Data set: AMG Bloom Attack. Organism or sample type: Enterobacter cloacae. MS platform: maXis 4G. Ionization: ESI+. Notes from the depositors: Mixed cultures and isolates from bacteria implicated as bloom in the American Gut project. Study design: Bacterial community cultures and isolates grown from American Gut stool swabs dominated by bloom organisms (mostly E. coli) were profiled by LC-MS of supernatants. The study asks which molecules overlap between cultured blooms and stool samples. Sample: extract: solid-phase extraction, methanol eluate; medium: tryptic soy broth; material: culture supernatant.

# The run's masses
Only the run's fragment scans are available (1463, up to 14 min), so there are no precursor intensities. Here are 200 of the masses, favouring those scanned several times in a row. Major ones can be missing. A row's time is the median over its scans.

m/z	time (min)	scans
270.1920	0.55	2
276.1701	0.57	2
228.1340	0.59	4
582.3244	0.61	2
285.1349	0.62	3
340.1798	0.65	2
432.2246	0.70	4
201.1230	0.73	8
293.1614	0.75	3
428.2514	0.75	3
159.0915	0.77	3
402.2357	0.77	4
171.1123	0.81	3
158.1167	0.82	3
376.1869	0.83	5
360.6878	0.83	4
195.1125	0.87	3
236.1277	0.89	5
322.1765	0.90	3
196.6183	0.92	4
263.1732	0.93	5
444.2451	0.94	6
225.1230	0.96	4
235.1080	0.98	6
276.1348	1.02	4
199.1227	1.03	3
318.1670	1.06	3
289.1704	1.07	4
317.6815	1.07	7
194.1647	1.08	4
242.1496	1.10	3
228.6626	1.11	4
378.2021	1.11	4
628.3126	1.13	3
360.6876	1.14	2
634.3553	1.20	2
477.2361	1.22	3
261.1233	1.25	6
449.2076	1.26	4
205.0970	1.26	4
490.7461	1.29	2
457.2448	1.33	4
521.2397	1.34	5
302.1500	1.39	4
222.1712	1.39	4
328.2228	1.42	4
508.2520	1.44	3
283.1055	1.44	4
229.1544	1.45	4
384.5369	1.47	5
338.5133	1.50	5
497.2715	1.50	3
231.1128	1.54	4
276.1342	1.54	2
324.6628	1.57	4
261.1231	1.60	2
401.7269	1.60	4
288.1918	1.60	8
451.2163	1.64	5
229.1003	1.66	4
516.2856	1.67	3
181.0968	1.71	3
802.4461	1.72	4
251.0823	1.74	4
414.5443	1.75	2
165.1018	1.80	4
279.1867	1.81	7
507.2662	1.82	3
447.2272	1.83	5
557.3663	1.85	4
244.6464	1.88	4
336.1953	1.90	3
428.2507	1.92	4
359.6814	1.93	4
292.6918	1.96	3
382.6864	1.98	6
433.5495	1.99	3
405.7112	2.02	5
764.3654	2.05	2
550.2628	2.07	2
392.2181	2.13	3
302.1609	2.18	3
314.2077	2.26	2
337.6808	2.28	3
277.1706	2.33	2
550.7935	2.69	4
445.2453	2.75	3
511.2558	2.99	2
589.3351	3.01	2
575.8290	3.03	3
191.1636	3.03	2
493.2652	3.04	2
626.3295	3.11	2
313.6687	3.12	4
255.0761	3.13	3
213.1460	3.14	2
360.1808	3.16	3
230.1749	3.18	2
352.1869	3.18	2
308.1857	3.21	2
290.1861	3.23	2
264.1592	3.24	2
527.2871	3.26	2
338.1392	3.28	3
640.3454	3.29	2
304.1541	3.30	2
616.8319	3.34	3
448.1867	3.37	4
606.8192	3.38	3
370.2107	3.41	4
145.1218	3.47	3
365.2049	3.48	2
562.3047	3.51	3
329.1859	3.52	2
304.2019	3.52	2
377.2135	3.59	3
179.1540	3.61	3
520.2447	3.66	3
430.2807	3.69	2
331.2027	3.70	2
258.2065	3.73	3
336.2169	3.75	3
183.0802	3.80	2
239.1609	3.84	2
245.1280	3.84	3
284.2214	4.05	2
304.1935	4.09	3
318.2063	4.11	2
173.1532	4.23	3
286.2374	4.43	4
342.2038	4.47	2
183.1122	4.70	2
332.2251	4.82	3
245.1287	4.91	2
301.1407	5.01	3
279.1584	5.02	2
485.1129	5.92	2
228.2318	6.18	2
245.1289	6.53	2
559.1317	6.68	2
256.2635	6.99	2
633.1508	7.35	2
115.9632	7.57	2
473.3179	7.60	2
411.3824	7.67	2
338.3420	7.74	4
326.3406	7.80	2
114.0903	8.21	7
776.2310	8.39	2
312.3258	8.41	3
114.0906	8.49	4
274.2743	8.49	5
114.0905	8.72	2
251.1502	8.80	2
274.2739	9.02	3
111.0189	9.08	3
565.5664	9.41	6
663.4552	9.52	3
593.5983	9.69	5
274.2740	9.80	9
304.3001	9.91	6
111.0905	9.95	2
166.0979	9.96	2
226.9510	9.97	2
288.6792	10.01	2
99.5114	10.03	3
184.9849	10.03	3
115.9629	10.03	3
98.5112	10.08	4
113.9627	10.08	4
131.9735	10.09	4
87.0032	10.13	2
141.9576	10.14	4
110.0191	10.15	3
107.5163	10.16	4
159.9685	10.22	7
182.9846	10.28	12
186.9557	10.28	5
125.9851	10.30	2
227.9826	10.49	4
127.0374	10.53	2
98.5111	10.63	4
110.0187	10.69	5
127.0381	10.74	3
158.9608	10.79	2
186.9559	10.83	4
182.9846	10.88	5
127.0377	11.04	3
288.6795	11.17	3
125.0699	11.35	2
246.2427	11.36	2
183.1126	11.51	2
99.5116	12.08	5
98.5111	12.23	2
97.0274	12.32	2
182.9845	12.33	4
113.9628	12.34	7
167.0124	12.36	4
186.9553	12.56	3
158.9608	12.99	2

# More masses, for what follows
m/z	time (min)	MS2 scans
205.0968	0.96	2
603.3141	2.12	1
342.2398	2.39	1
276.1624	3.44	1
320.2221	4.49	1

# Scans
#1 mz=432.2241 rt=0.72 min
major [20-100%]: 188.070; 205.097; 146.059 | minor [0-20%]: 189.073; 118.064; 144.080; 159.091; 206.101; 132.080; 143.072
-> [M+H]+ of C21H29N5O5; a weak lead is CC(C)CC(NC(=O)C(N)CC(N)=O)C(=O)NC(Cc1c[nH]c2ccccc12)C(=O)O or something close to it. Confidence 0.52. Class: Polypeptides.
Ranked candidates for C21H29N5O5 [M+H]+: 23% CC(C)CC(NC(=O)C(N)CC(N)=O)C(=O)NC(Cc1c[nH]c2ccccc12)C(=O)O | 7% CCC(C)C(NC(=O)C(N)CC(N)=O)C(=O)NC(Cc1c[nH]c2ccccc12)C(=O)O | 70% not listed
Assigned peaks: 205.097 C11H13N2O2+ | 188.070 C11H10NO2+ | 159.091 C10H11N2+ | 146.059 C9H8NO+ | 144.080 C10H10N+ | 132.080 C9H10N+ | 118.064 C8H8N+

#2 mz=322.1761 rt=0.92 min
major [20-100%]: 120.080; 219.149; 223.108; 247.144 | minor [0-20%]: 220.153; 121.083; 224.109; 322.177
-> Likely Val-Phe-Gly, CC(C)C(N)C(=O)NC(Cc1ccccc1)C(=O)NCC(=O)O or a close isomer (C16H23N3O4, [M+H]+).

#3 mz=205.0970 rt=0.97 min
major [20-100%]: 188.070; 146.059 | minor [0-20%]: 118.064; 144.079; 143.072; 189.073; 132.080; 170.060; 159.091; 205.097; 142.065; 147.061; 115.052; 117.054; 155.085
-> C11H12N2O2, seen as [M+H]+. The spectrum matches Tryptophan, NC(Cc1c[nH]c2ccccc12)C(=O)O (MSI level 2). Ambiguous: O=C(O)CNCc1c[nH]c2ccccc12 fits too.
Assigned peaks: 205.097 C11H13N2O2+ (precursor) | 188.070 C11H10NO2+ (loss of NH3) | 159.091 C10H11N2+ (loss of CH2O2) | 146.059 C9H8NO+ (loss of C2H5NO) | 144.079 C10H10N+ (loss of CH3NO2) | 143.072 C10H9N+• | 142.065 C10H8N+ (loss of CH5NO2) | 132.080 C9H10N+ (loss of C2H3NO2) | 118.064 C8H8N+ (loss of C3H5NO2)

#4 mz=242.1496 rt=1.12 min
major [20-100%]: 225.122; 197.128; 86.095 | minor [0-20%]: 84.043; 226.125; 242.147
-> [M+H]+ of C11H19N3O3; a weak lead is CC(C)CC1NC(=O)C(CCC(N)=O)NC1=O or something close to it. Confidence 0.63. Class: Carboxylic acids and derivatives. A better scan would help confirm this.
Assigned peaks: 242.147 C11H20N3O3+ (precursor) | 225.122 C11H17N2O3+ (loss of NH3) | 197.128 C10H17N2O2+ (loss of CH3NO)

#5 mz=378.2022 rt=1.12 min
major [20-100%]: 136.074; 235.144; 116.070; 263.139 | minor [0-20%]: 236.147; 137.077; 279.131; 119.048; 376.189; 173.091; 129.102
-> Likely Tyr-Val-Pro, CC(C)C(NC(=O)C(N)Cc1ccc(O)cc1)C(=O)N1CCCC1C(=O)O or a close isomer (C19H27N3O5, [M+H]+). Confidence 0.70. Class: Carboxylic acids and derivatives.
Assigned peaks: 173.091 C7H13N2O3+ | 136.074 C8H10NO+ | 129.102 C6H13N2O+ | 119.048 C8H7O+ | 116.070 C5H10NO2+

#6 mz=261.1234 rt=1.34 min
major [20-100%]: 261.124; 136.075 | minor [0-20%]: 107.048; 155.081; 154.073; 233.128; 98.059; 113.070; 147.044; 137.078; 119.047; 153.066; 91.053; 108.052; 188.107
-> Neutral formula C14H16N2O3 ([M+H]+); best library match cyclo(tyrosyl-prolyl), SMILES O=C1C(Cc2ccc(O)cc2)N=C(O)C2CCCN12.
Assigned peaks: 261.124 C14H17N2O3+ (precursor) | 155.081 C7H11N2O2+ (piece *C1N=C(O)C2CCCN2C1=O) | 154.073 C7H10N2O2+• | 153.066 C7H9N2O2+ (piece *C1N=C(O)C2CCCN2C1=O) | 147.044 C9H7O2+ | 136.075 C8H10NO+ tyrosine immonium | 113.070 C5H9N2O+ | 107.048 C7H7O+ hydroxybenzyl | 98.059 C5H8NO+ | 91.053 C7H7+ benzyl/tropylium

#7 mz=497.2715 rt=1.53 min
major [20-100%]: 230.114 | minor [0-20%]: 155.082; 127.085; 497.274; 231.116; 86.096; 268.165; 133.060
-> [M+H]+ of C22H36N6O7; a weak lead is CCC(C)C(NC(=O)C1CCCN1C(=O)CN)C(=O)N1CCCC1C(=O)NC(CC(N)=O)C(=O)O or something close to it. Confidence 0.52. Class: Polypeptides.
Assigned peaks: 497.274 C22H37N6O7+ (precursor) | 155.082 C7H11N2O2+ | 133.060 C4H9N2O3+ | 127.085 C6H11N2O+ | 86.096 C5H12N+

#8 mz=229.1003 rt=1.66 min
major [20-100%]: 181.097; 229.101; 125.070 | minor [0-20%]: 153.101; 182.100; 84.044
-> [M+H]+ of C10H16N2O2S; a weak lead is cyclo(methionylpropyl), CSCCC1NC(=O)C2CCCN2C1=O or something close to it. Confidence 0.60.
Assigned peaks: 229.101 C10H17N2O2S+ (precursor) | 181.097 C9H13N2O2+ (loss of CH4S) | 153.101 C8H13N2O+ (loss of C2H4OS) | 125.070 C6H9N2O+ | 84.044 C4H6NO+

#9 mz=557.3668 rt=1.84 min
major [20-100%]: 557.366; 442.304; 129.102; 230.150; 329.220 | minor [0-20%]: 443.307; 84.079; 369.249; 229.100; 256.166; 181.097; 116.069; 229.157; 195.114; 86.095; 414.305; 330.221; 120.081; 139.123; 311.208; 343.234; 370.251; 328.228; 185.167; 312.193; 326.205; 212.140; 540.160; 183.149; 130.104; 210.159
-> [M+H]+ of C26H48N6O7; a weak lead is CCC(C)C(NC(=O)C(NC(=O)C(CCCCN)NC(=O)C(N)C(C)O)C(C)C)C(=O)N1CCCC1C(=O)O or something close to it. Confidence 0.51.
Ranked candidates for C26H48N6O7 [M+H]+: 16% CCC(C)C(NC(=O)C(NC(=O)C(CCCCN)NC(=O)C(N)C(C)O)C(C)C)C(=O)N1CCCC1C(=O)O | 84% not listed
Assigned peaks: 557.366 C26H49N6O7+ (precursor) | 442.304 C24H38N6O2+• | 414.305 C20H40N5O4+ | 369.249 C20H35NO5+• | 326.205 C16H28N3O4+ | 229.157 C16H21O+ | 229.100 C18H13+ | 210.159 C11H20N3O+ | 183.149 C10H19N2O+ | 139.123 C8H15N2+ | 129.102 C6H13N2O+ | 86.095 C5H12N+ | 84.079 C5H10N+

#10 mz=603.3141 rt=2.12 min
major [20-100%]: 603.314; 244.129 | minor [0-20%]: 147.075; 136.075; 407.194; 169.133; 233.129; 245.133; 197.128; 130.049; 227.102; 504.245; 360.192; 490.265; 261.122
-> Likely CC(C)C(N)C(=O)N1CCCC1C(=O)NC(Cc1ccc(O)cc1)C(=O)N1CCCC1C(=O)NC(CCC(N)=O)C(=O)O or a close isomer (C29H42N6O8, [M+H]+). Confidence 0.77. Class: Polypeptides.
Assigned peaks: 603.314 C29H43N6O8+ (precursor) | 407.194 C24H27N2O4+ | 261.122 C14H17N2O3+ | 197.128 C10H17N2O2+ | 169.133 C9H17N2O+ | 147.075 C5H11N2O3+ | 136.075 C8H10NO+ | 130.049 C5H8NO3+

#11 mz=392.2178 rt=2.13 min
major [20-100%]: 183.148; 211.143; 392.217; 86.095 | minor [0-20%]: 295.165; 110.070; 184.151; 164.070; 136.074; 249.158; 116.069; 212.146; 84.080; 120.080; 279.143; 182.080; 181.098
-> [M+H]+ of C20H29N3O5; a weak lead is Pro-Leu-Tyr, CC(C)CC(NC(=O)C1CCCN1)C(=O)NC(Cc1ccc(O)cc1)C(=O)O or something close to it. Confidence 0.51.
Ranked candidates for C20H29N3O5 [M+H]+: 13% Pro-Leu-Tyr, CC(C)CC(NC(=O)C1CCCN1)C(=O)NC(Cc1ccc(O)cc1)C(=O)O | 7% Pro-Ile-Tyr, CCC(C)C(NC(=O)C1CCCN1)C(=O)NC(Cc1ccc(O)cc1)C(=O)O | 80% not listed
Assigned peaks: 392.217 C20H30N3O5+ (precursor) | 295.165 C15H23N2O4+ (loss of C5H7NO) | 249.158 C14H21N2O2+ | 211.143 C11H19N2O2+ | 183.148 C10H19N2O+ | 182.080 C9H12NO3+ | 164.070 C9H10NO2+ | 136.074 C8H10NO+ | 120.080 C8H10N+ | 116.069 C5H10NO2+ | 110.070 C5H8N3+ | 84.080 C5H10N+

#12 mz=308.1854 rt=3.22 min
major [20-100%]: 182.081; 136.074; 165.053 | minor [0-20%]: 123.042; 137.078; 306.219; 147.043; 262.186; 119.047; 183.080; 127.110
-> Likely Tyr-C8:0, CCCCCCCC(=O)NC(Cc1ccc(O)cc1)C(=O)O or a close isomer (C17H25NO4, [M+H]+). A better scan would help confirm this. Confidence 0.70.
Ranked candidates for C17H25NO4 [M+H]+: 38% Tyr-C8:0, CCCCCCCC(=O)NC(Cc1ccc(O)cc1)C(=O)O | 62% not listed
Assigned peaks: 182.081 C9H12NO3+ | 165.053 C9H9O3+ | 147.043 C9H7O2+

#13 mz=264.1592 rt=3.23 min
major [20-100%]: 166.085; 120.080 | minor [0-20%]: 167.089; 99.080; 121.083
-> Phe-C6:0, C15H21NO3, [M+H]+, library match (level 2). SMILES CCCCCC(=O)NC(Cc1ccccc1)C(=O)O.
Assigned peaks: 166.085 C9H12NO2+ (piece *NC(Cc1ccccc1)C(=O)O) | 120.080 C8H10N+ phenylalanine immonium | 99.080 C6H11O+ (piece *C(=O)CCCCC)

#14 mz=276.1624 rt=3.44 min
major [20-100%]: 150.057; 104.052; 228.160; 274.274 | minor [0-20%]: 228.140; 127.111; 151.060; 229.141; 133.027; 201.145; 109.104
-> Likely Met-C8:0, CCCCCCCC(=O)NC(CCSC)C(=O)O (C13H25NO3S, [M+H]+). A better scan would help confirm this. Confidence 0.77.
Ranked candidates for C13H25NO3S [M+H]+: 77% Met-C8:0, CCCCCCCC(=O)NC(CCSC)C(=O)O | 23% not listed
Assigned peaks: 228.140 C12H22NOS+ (loss of CH4O2) | 150.057 C5H12NO2S+ (piece *NC(CCSC)C(=O)O) | 127.111 C8H15O+ (piece *C(=O)CCCCCCC) | 104.052 C4H10NS+

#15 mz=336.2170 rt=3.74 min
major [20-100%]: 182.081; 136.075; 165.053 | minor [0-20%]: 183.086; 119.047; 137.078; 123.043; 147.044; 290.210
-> Putatively C10:0 N-Acyl Tyrosine (C19H29NO4, [M+H]+): CCCCCCCCCC(=O)NC(Cc1ccc(O)cc1)C(=O)O.
Assigned peaks: 290.210 C18H28NO2+ (loss of CH2O2) | 182.081 C9H12NO3+ (piece *NC(Cc1ccc(O)cc1)C(=O)O) | 165.053 C9H9O3+ (piece *C(Cc1ccc(O)cc1)C(=O)O) | 147.044 C9H7O2+ | 136.075 C8H10NO+ tyrosine immonium | 123.043 C7H7O2+

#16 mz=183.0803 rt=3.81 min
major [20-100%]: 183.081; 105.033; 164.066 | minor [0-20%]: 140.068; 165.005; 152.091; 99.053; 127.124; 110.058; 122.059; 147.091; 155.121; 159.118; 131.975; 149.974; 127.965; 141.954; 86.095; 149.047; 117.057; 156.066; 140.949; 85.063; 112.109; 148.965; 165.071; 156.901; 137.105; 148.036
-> Tentatively Benzophenone, O=C(c1ccccc1)c1ccccc1 (C13H10O, [M+H]+).

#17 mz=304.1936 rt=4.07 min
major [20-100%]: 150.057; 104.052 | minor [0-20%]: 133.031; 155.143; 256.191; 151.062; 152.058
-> Likely 2-(decanoylamino)-4-methylsulfanylbutanoic acid, CCCCCCCCCC(=O)NC(CCSC)C(=O)O (C15H29NO3S, [M+H]+). Confidence 0.87.
Ranked candidates for C15H29NO3S [M+H]+: 87% 2-(decanoylamino)-4-methylsulfanylbutanoic acid, CCCCCCCCCC(=O)NC(CCSC)C(=O)O | 13% not listed
Assigned peaks: 155.143 C10H19O+ (piece *C(=O)CCCCCCCCC) | 150.057 C5H12NO2S+ (piece *NC(CCSC)C(=O)O) | 133.031 C5H9O2S+ (piece *C(CCSC)C(=O)O) | 104.052 C4H10NS+

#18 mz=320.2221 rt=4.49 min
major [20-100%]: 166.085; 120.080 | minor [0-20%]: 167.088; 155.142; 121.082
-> [M+H]+, C19H29NO3, C(CC)CCCCCCC(=O)NC(Cc1ccccc1)C(=O)O, Phe-C10:0 [level 2].
Assigned peaks: 166.085 C9H12NO2+ (piece *NC(Cc1ccccc1)C(=O)O) | 155.142 C10H19O+ (piece *C(=O)CCCCCCCCC) | 120.080 C8H10N+ phenylalanine immonium

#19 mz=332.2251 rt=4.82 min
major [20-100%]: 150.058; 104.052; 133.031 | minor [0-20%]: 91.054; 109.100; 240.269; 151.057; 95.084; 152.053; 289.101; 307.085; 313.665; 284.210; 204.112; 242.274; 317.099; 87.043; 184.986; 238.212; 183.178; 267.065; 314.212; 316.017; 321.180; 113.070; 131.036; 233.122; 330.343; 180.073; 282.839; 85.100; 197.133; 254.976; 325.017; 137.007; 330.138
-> Likely Met-C12:0, CCCCCCCCCCCC(=O)NC(CCSC)C(=O)O or a close isomer (C17H33NO3S, [M+H]+). Confidence 0.75. Class: Carboxylic acids and derivatives.
Ranked candidates for C17H33NO3S [M+H]+: 43% Met-C12:0, CCCCCCCCCCCC(=O)NC(CCSC)C(=O)O | 57% not listed
Assigned peaks: 314.212 C17H32NO2S+ (loss of H2O) | 152.053 C8H10NS+ | 151.057 C9H11S+ | 150.058 C5H12NO2S+ | 133.031 C5H9O2S+ | 109.100 C8H13+ | 104.052 C4H10NS+ | 91.054 C7H7+ | 87.043 C4H7O2+ | 85.100 C6H13+

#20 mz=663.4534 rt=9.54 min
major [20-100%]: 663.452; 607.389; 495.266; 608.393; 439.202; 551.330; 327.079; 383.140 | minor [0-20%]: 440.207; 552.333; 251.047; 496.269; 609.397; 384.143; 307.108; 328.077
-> Tris(2,4-di-tert-butylphenyl)phosphate, C42H63O4P, [M+H]+, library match (level 2). SMILES c1c(C(C)(C)C)ccc(OP(=O)(Oc2ccc(C(C)(C)C)cc2C(C)(C)C)Oc2ccc(C(C)(C)C)cc2C(C)(C)C)c1C(C)(C)C. Belongs to Organic acids and derivatives / Organic phosphoric acids and derivatives.
Assigned peaks: 607.389 C38H56O4P+ (loss of C4H8) | 439.202 C26H32O4P+ | 383.140 C22H24O4P+

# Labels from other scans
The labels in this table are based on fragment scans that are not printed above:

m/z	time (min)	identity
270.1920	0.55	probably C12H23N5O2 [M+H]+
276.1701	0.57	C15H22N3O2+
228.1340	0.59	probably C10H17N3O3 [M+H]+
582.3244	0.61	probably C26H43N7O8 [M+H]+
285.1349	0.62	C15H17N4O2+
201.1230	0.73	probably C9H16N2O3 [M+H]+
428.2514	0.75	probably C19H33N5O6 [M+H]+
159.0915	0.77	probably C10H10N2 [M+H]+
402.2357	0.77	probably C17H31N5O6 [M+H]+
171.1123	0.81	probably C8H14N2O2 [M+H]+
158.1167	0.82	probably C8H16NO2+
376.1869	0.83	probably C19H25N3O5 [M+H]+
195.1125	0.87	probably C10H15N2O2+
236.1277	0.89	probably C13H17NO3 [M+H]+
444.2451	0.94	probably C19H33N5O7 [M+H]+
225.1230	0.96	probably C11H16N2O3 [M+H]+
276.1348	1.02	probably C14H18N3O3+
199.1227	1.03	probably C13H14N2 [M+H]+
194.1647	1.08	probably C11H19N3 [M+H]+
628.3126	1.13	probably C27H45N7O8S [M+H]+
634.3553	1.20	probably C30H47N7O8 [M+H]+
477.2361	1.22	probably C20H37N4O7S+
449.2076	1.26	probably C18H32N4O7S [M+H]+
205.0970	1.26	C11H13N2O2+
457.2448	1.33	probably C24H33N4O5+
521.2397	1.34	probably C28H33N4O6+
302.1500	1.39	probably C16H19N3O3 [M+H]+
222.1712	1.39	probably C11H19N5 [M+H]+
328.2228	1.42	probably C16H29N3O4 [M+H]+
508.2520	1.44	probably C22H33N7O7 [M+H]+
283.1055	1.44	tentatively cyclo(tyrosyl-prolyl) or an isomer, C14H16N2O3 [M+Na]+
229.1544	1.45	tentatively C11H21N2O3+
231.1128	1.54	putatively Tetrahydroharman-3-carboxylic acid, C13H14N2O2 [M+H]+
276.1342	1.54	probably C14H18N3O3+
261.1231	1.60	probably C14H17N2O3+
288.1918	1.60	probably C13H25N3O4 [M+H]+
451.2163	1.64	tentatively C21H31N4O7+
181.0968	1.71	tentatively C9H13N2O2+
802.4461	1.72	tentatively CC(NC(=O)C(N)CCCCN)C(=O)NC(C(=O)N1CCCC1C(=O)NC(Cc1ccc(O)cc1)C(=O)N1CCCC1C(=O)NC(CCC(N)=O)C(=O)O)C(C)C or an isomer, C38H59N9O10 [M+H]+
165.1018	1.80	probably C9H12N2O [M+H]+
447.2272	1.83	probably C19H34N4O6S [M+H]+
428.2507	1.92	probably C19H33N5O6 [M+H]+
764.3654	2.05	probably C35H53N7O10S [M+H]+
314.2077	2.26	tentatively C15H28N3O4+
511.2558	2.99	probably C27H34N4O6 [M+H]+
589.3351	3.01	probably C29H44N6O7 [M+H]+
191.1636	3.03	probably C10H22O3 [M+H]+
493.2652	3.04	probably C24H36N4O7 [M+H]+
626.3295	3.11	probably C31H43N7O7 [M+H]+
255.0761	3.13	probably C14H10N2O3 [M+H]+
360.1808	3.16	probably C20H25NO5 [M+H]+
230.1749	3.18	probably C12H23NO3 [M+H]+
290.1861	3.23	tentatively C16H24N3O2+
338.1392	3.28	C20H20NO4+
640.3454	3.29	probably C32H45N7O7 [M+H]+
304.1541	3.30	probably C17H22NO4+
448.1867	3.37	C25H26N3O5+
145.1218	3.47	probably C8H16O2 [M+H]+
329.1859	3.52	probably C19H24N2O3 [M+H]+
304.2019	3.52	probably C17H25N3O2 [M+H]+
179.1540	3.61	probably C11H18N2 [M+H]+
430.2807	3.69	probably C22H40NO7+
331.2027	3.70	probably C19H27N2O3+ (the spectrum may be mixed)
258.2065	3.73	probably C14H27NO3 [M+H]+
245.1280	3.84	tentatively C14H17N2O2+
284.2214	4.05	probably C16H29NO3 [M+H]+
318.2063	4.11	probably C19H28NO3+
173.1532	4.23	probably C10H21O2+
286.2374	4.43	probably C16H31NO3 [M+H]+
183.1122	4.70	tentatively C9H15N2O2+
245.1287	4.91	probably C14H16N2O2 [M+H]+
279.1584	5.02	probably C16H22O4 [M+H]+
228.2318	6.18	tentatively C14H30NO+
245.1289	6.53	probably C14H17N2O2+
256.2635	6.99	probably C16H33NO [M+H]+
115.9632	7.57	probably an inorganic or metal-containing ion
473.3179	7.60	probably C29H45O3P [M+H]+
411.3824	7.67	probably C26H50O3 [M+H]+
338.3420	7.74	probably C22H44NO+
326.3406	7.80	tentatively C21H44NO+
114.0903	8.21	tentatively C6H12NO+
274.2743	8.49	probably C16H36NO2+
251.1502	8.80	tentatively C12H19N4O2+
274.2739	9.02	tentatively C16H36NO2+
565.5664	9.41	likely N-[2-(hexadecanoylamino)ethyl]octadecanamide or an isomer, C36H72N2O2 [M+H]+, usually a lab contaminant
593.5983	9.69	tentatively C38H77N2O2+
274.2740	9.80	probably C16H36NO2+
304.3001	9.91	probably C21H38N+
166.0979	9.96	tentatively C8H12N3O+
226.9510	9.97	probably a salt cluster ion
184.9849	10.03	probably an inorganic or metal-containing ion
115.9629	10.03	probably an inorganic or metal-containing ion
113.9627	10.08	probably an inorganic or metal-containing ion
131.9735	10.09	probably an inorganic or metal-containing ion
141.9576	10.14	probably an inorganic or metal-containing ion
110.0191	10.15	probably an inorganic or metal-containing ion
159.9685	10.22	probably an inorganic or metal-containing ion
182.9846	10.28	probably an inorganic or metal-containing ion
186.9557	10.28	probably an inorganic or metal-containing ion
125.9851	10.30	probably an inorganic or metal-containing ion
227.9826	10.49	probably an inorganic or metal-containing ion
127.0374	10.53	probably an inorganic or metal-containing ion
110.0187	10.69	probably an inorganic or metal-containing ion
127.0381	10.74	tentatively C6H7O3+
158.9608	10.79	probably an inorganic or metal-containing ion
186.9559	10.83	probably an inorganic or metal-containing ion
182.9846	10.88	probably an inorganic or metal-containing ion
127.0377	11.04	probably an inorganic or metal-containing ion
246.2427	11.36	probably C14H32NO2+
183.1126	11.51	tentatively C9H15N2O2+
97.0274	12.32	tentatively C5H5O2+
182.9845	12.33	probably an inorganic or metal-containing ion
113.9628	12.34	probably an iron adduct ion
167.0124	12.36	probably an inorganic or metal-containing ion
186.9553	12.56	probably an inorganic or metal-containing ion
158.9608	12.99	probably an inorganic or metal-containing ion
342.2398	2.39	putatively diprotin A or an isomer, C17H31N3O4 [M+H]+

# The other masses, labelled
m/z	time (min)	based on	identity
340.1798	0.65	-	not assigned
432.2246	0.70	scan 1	tentatively CC(C)CC(NC(=O)C(N)CC(N)=O)C(=O)NC(Cc1c[nH]c2ccccc12)C(=O)O or an isomer, C21H29N5O5 [M+H]+
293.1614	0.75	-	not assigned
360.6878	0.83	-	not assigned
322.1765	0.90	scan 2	likely Val-Phe-Gly or an isomer, C16H23N3O4 [M+H]+
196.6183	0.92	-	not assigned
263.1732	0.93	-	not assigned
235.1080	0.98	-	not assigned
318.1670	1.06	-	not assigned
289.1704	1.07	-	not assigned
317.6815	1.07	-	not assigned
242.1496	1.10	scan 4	tentatively CC(C)CC1NC(=O)C(CCC(N)=O)NC1=O or an isomer, C11H19N3O3 [M+H]+
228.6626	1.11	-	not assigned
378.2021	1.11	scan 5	likely Tyr-Val-Pro or an isomer, C19H27N3O5 [M+H]+
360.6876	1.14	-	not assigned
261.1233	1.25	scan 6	putatively cyclo(tyrosyl-prolyl), C14H16N2O3 [M+H]+
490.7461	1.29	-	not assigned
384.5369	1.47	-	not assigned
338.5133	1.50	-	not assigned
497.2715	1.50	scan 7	tentatively CCC(C)C(NC(=O)C1CCCN1C(=O)CN)C(=O)N1CCCC1C(=O)NC(CC(N)=O)C(=O)O or an isomer, C22H36N6O7 [M+H]+
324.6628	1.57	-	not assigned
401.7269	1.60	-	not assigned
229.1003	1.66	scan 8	tentatively cyclo(methionylpropyl) or an isomer, C10H16N2O2S [M+H]+
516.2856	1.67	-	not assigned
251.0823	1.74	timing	probably [M+Na]+ of the molecule that gives 229.1003 (tentatively cyclo(methionylpropyl) or an isomer)
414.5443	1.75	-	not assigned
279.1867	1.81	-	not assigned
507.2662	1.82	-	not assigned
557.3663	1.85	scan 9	tentatively CCC(C)C(NC(=O)C(NC(=O)C(CCCCN)NC(=O)C(N)C(C)O)C(C)C)C(=O)N1CCCC1C(=O)O or an isomer, C26H48N6O7 [M+H]+
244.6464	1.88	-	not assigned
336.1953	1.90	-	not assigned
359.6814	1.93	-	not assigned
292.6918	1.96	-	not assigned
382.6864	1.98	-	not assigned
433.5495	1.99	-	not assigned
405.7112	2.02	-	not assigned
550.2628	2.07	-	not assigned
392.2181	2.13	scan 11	tentatively Pro-Leu-Tyr or an isomer, C20H29N3O5 [M+H]+
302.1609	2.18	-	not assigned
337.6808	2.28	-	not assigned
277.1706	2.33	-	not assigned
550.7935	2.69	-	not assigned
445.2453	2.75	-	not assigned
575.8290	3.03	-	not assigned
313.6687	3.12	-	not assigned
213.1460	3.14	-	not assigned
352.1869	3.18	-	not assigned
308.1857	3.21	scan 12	likely Tyr-C8:0 or an isomer, C17H25NO4 [M+H]+
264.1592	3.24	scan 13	putatively Phe-C6:0, C15H21NO3 [M+H]+
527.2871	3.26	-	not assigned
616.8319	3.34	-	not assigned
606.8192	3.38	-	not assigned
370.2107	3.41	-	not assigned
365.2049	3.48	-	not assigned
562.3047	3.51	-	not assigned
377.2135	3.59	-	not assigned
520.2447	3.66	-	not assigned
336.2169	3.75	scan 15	putatively C10:0 N-Acyl Tyrosine, C19H29NO4 [M+H]+
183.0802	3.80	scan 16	tentatively Benzophenone, C13H10O [M+H]+, usually a lab contaminant
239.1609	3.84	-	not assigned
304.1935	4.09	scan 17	likely 2-(decanoylamino)-4-methylsulfanylbutanoic acid, C15H29NO3S [M+H]+
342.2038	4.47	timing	probably [M+Na]+ of the molecule that gives 320.2221 (putatively Phe-C10:0)
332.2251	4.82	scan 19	likely Met-C12:0 or an isomer, C17H33NO3S [M+H]+
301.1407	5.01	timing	probably [M+Na]+ of the molecule that gives 279.1584 (C16H22O4)
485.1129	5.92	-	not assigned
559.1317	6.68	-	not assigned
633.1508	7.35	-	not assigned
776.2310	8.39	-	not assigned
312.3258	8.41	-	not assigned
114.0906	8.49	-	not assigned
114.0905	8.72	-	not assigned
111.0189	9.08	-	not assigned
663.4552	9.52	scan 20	putatively Tris(2,4-di-tert-butylphenyl)phosphate, C42H63O4P [M+H]+, usually a lab contaminant
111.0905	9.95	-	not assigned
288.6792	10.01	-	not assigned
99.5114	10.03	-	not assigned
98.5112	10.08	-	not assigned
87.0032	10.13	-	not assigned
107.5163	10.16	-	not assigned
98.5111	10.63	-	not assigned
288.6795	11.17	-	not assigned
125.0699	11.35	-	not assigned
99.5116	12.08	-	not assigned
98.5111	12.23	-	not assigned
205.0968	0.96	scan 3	putatively Tryptophan or an isomer, C11H12N2O2 [M+H]+
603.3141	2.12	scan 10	likely CC(C)C(N)C(=O)N1CCCC1C(=O)NC(Cc1ccc(O)cc1)C(=O)N1CCCC1C(=O)NC(CCC(N)=O)C(=O)O or an isomer, C29H42N6O8 [M+H]+
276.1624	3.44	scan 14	likely Met-C8:0, C13H25NO3S [M+H]+
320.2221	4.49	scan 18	putatively Phe-C10:0, C19H29NO3 [M+H]+

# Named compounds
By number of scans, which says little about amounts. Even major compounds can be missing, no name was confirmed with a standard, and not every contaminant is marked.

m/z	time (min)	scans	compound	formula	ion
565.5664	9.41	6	likely N-[2-(hexadecanoylamino)ethyl]octadecanamide or an isomer, usually a lab contaminant	C36H72N2O2	[M+H]+
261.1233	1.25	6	putatively cyclo(tyrosyl-prolyl)	C14H16N2O3	[M+H]+
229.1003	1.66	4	tentatively cyclo(methionylpropyl) or an isomer	C10H16N2O2S	[M+H]+
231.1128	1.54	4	putatively Tetrahydroharman-3-carboxylic acid	C13H14N2O2	[M+H]+
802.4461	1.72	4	tentatively CC(NC(=O)C(N)CCCCN)C(=O)NC(C(=O)N1CCCC1C(=O)NC(Cc1ccc(O)cc1)C(=O)N1CCCC1C(=O)NC(CCC(N)=O)C(=O)O)C(C)C or an isomer	C38H59N9O10	[M+H]+
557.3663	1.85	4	tentatively CCC(C)C(NC(=O)C(NC(=O)C(CCCCN)NC(=O)C(N)C(C)O)C(C)C)C(=O)N1CCCC1C(=O)O or an isomer	C26H48N6O7	[M+H]+
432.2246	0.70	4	tentatively CC(C)CC(NC(=O)C(N)CC(N)=O)C(=O)NC(Cc1c[nH]c2ccccc12)C(=O)O or an isomer	C21H29N5O5	[M+H]+
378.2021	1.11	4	likely Tyr-Val-Pro or an isomer	C19H27N3O5	[M+H]+
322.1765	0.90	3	likely Val-Phe-Gly or an isomer	C16H23N3O4	[M+H]+
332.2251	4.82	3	likely Met-C12:0 or an isomer	C17H33NO3S	[M+H]+
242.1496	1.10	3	tentatively CC(C)CC1NC(=O)C(CCC(N)=O)NC1=O or an isomer	C11H19N3O3	[M+H]+
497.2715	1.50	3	tentatively CCC(C)C(NC(=O)C1CCCN1C(=O)CN)C(=O)N1CCCC1C(=O)NC(CC(N)=O)C(=O)O or an isomer	C22H36N6O7	[M+H]+
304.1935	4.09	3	likely 2-(decanoylamino)-4-methylsulfanylbutanoic acid	C15H29NO3S	[M+H]+
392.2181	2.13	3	tentatively Pro-Leu-Tyr or an isomer	C20H29N3O5	[M+H]+
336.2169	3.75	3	putatively C10:0 N-Acyl Tyrosine	C19H29NO4	[M+H]+
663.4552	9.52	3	putatively Tris(2,4-di-tert-butylphenyl)phosphate, usually a lab contaminant	C42H63O4P	[M+H]+
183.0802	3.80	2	tentatively Benzophenone, usually a lab contaminant	C13H10O	[M+H]+
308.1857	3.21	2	likely Tyr-C8:0 or an isomer	C17H25NO4	[M+H]+
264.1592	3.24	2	putatively Phe-C6:0	C15H21NO3	[M+H]+
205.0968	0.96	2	putatively Tryptophan or an isomer	C11H12N2O2	[M+H]+
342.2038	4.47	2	putatively Phe-C10:0	C19H29NO3	probably [M+Na]+
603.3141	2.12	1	likely CC(C)C(N)C(=O)N1CCCC1C(=O)NC(Cc1ccc(O)cc1)C(=O)N1CCCC1C(=O)NC(CCC(N)=O)C(=O)O or an isomer	C29H42N6O8	[M+H]+
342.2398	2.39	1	putatively diprotin A or an isomer	C17H31N3O4	[M+H]+
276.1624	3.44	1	likely Met-C8:0	C13H25NO3S	[M+H]+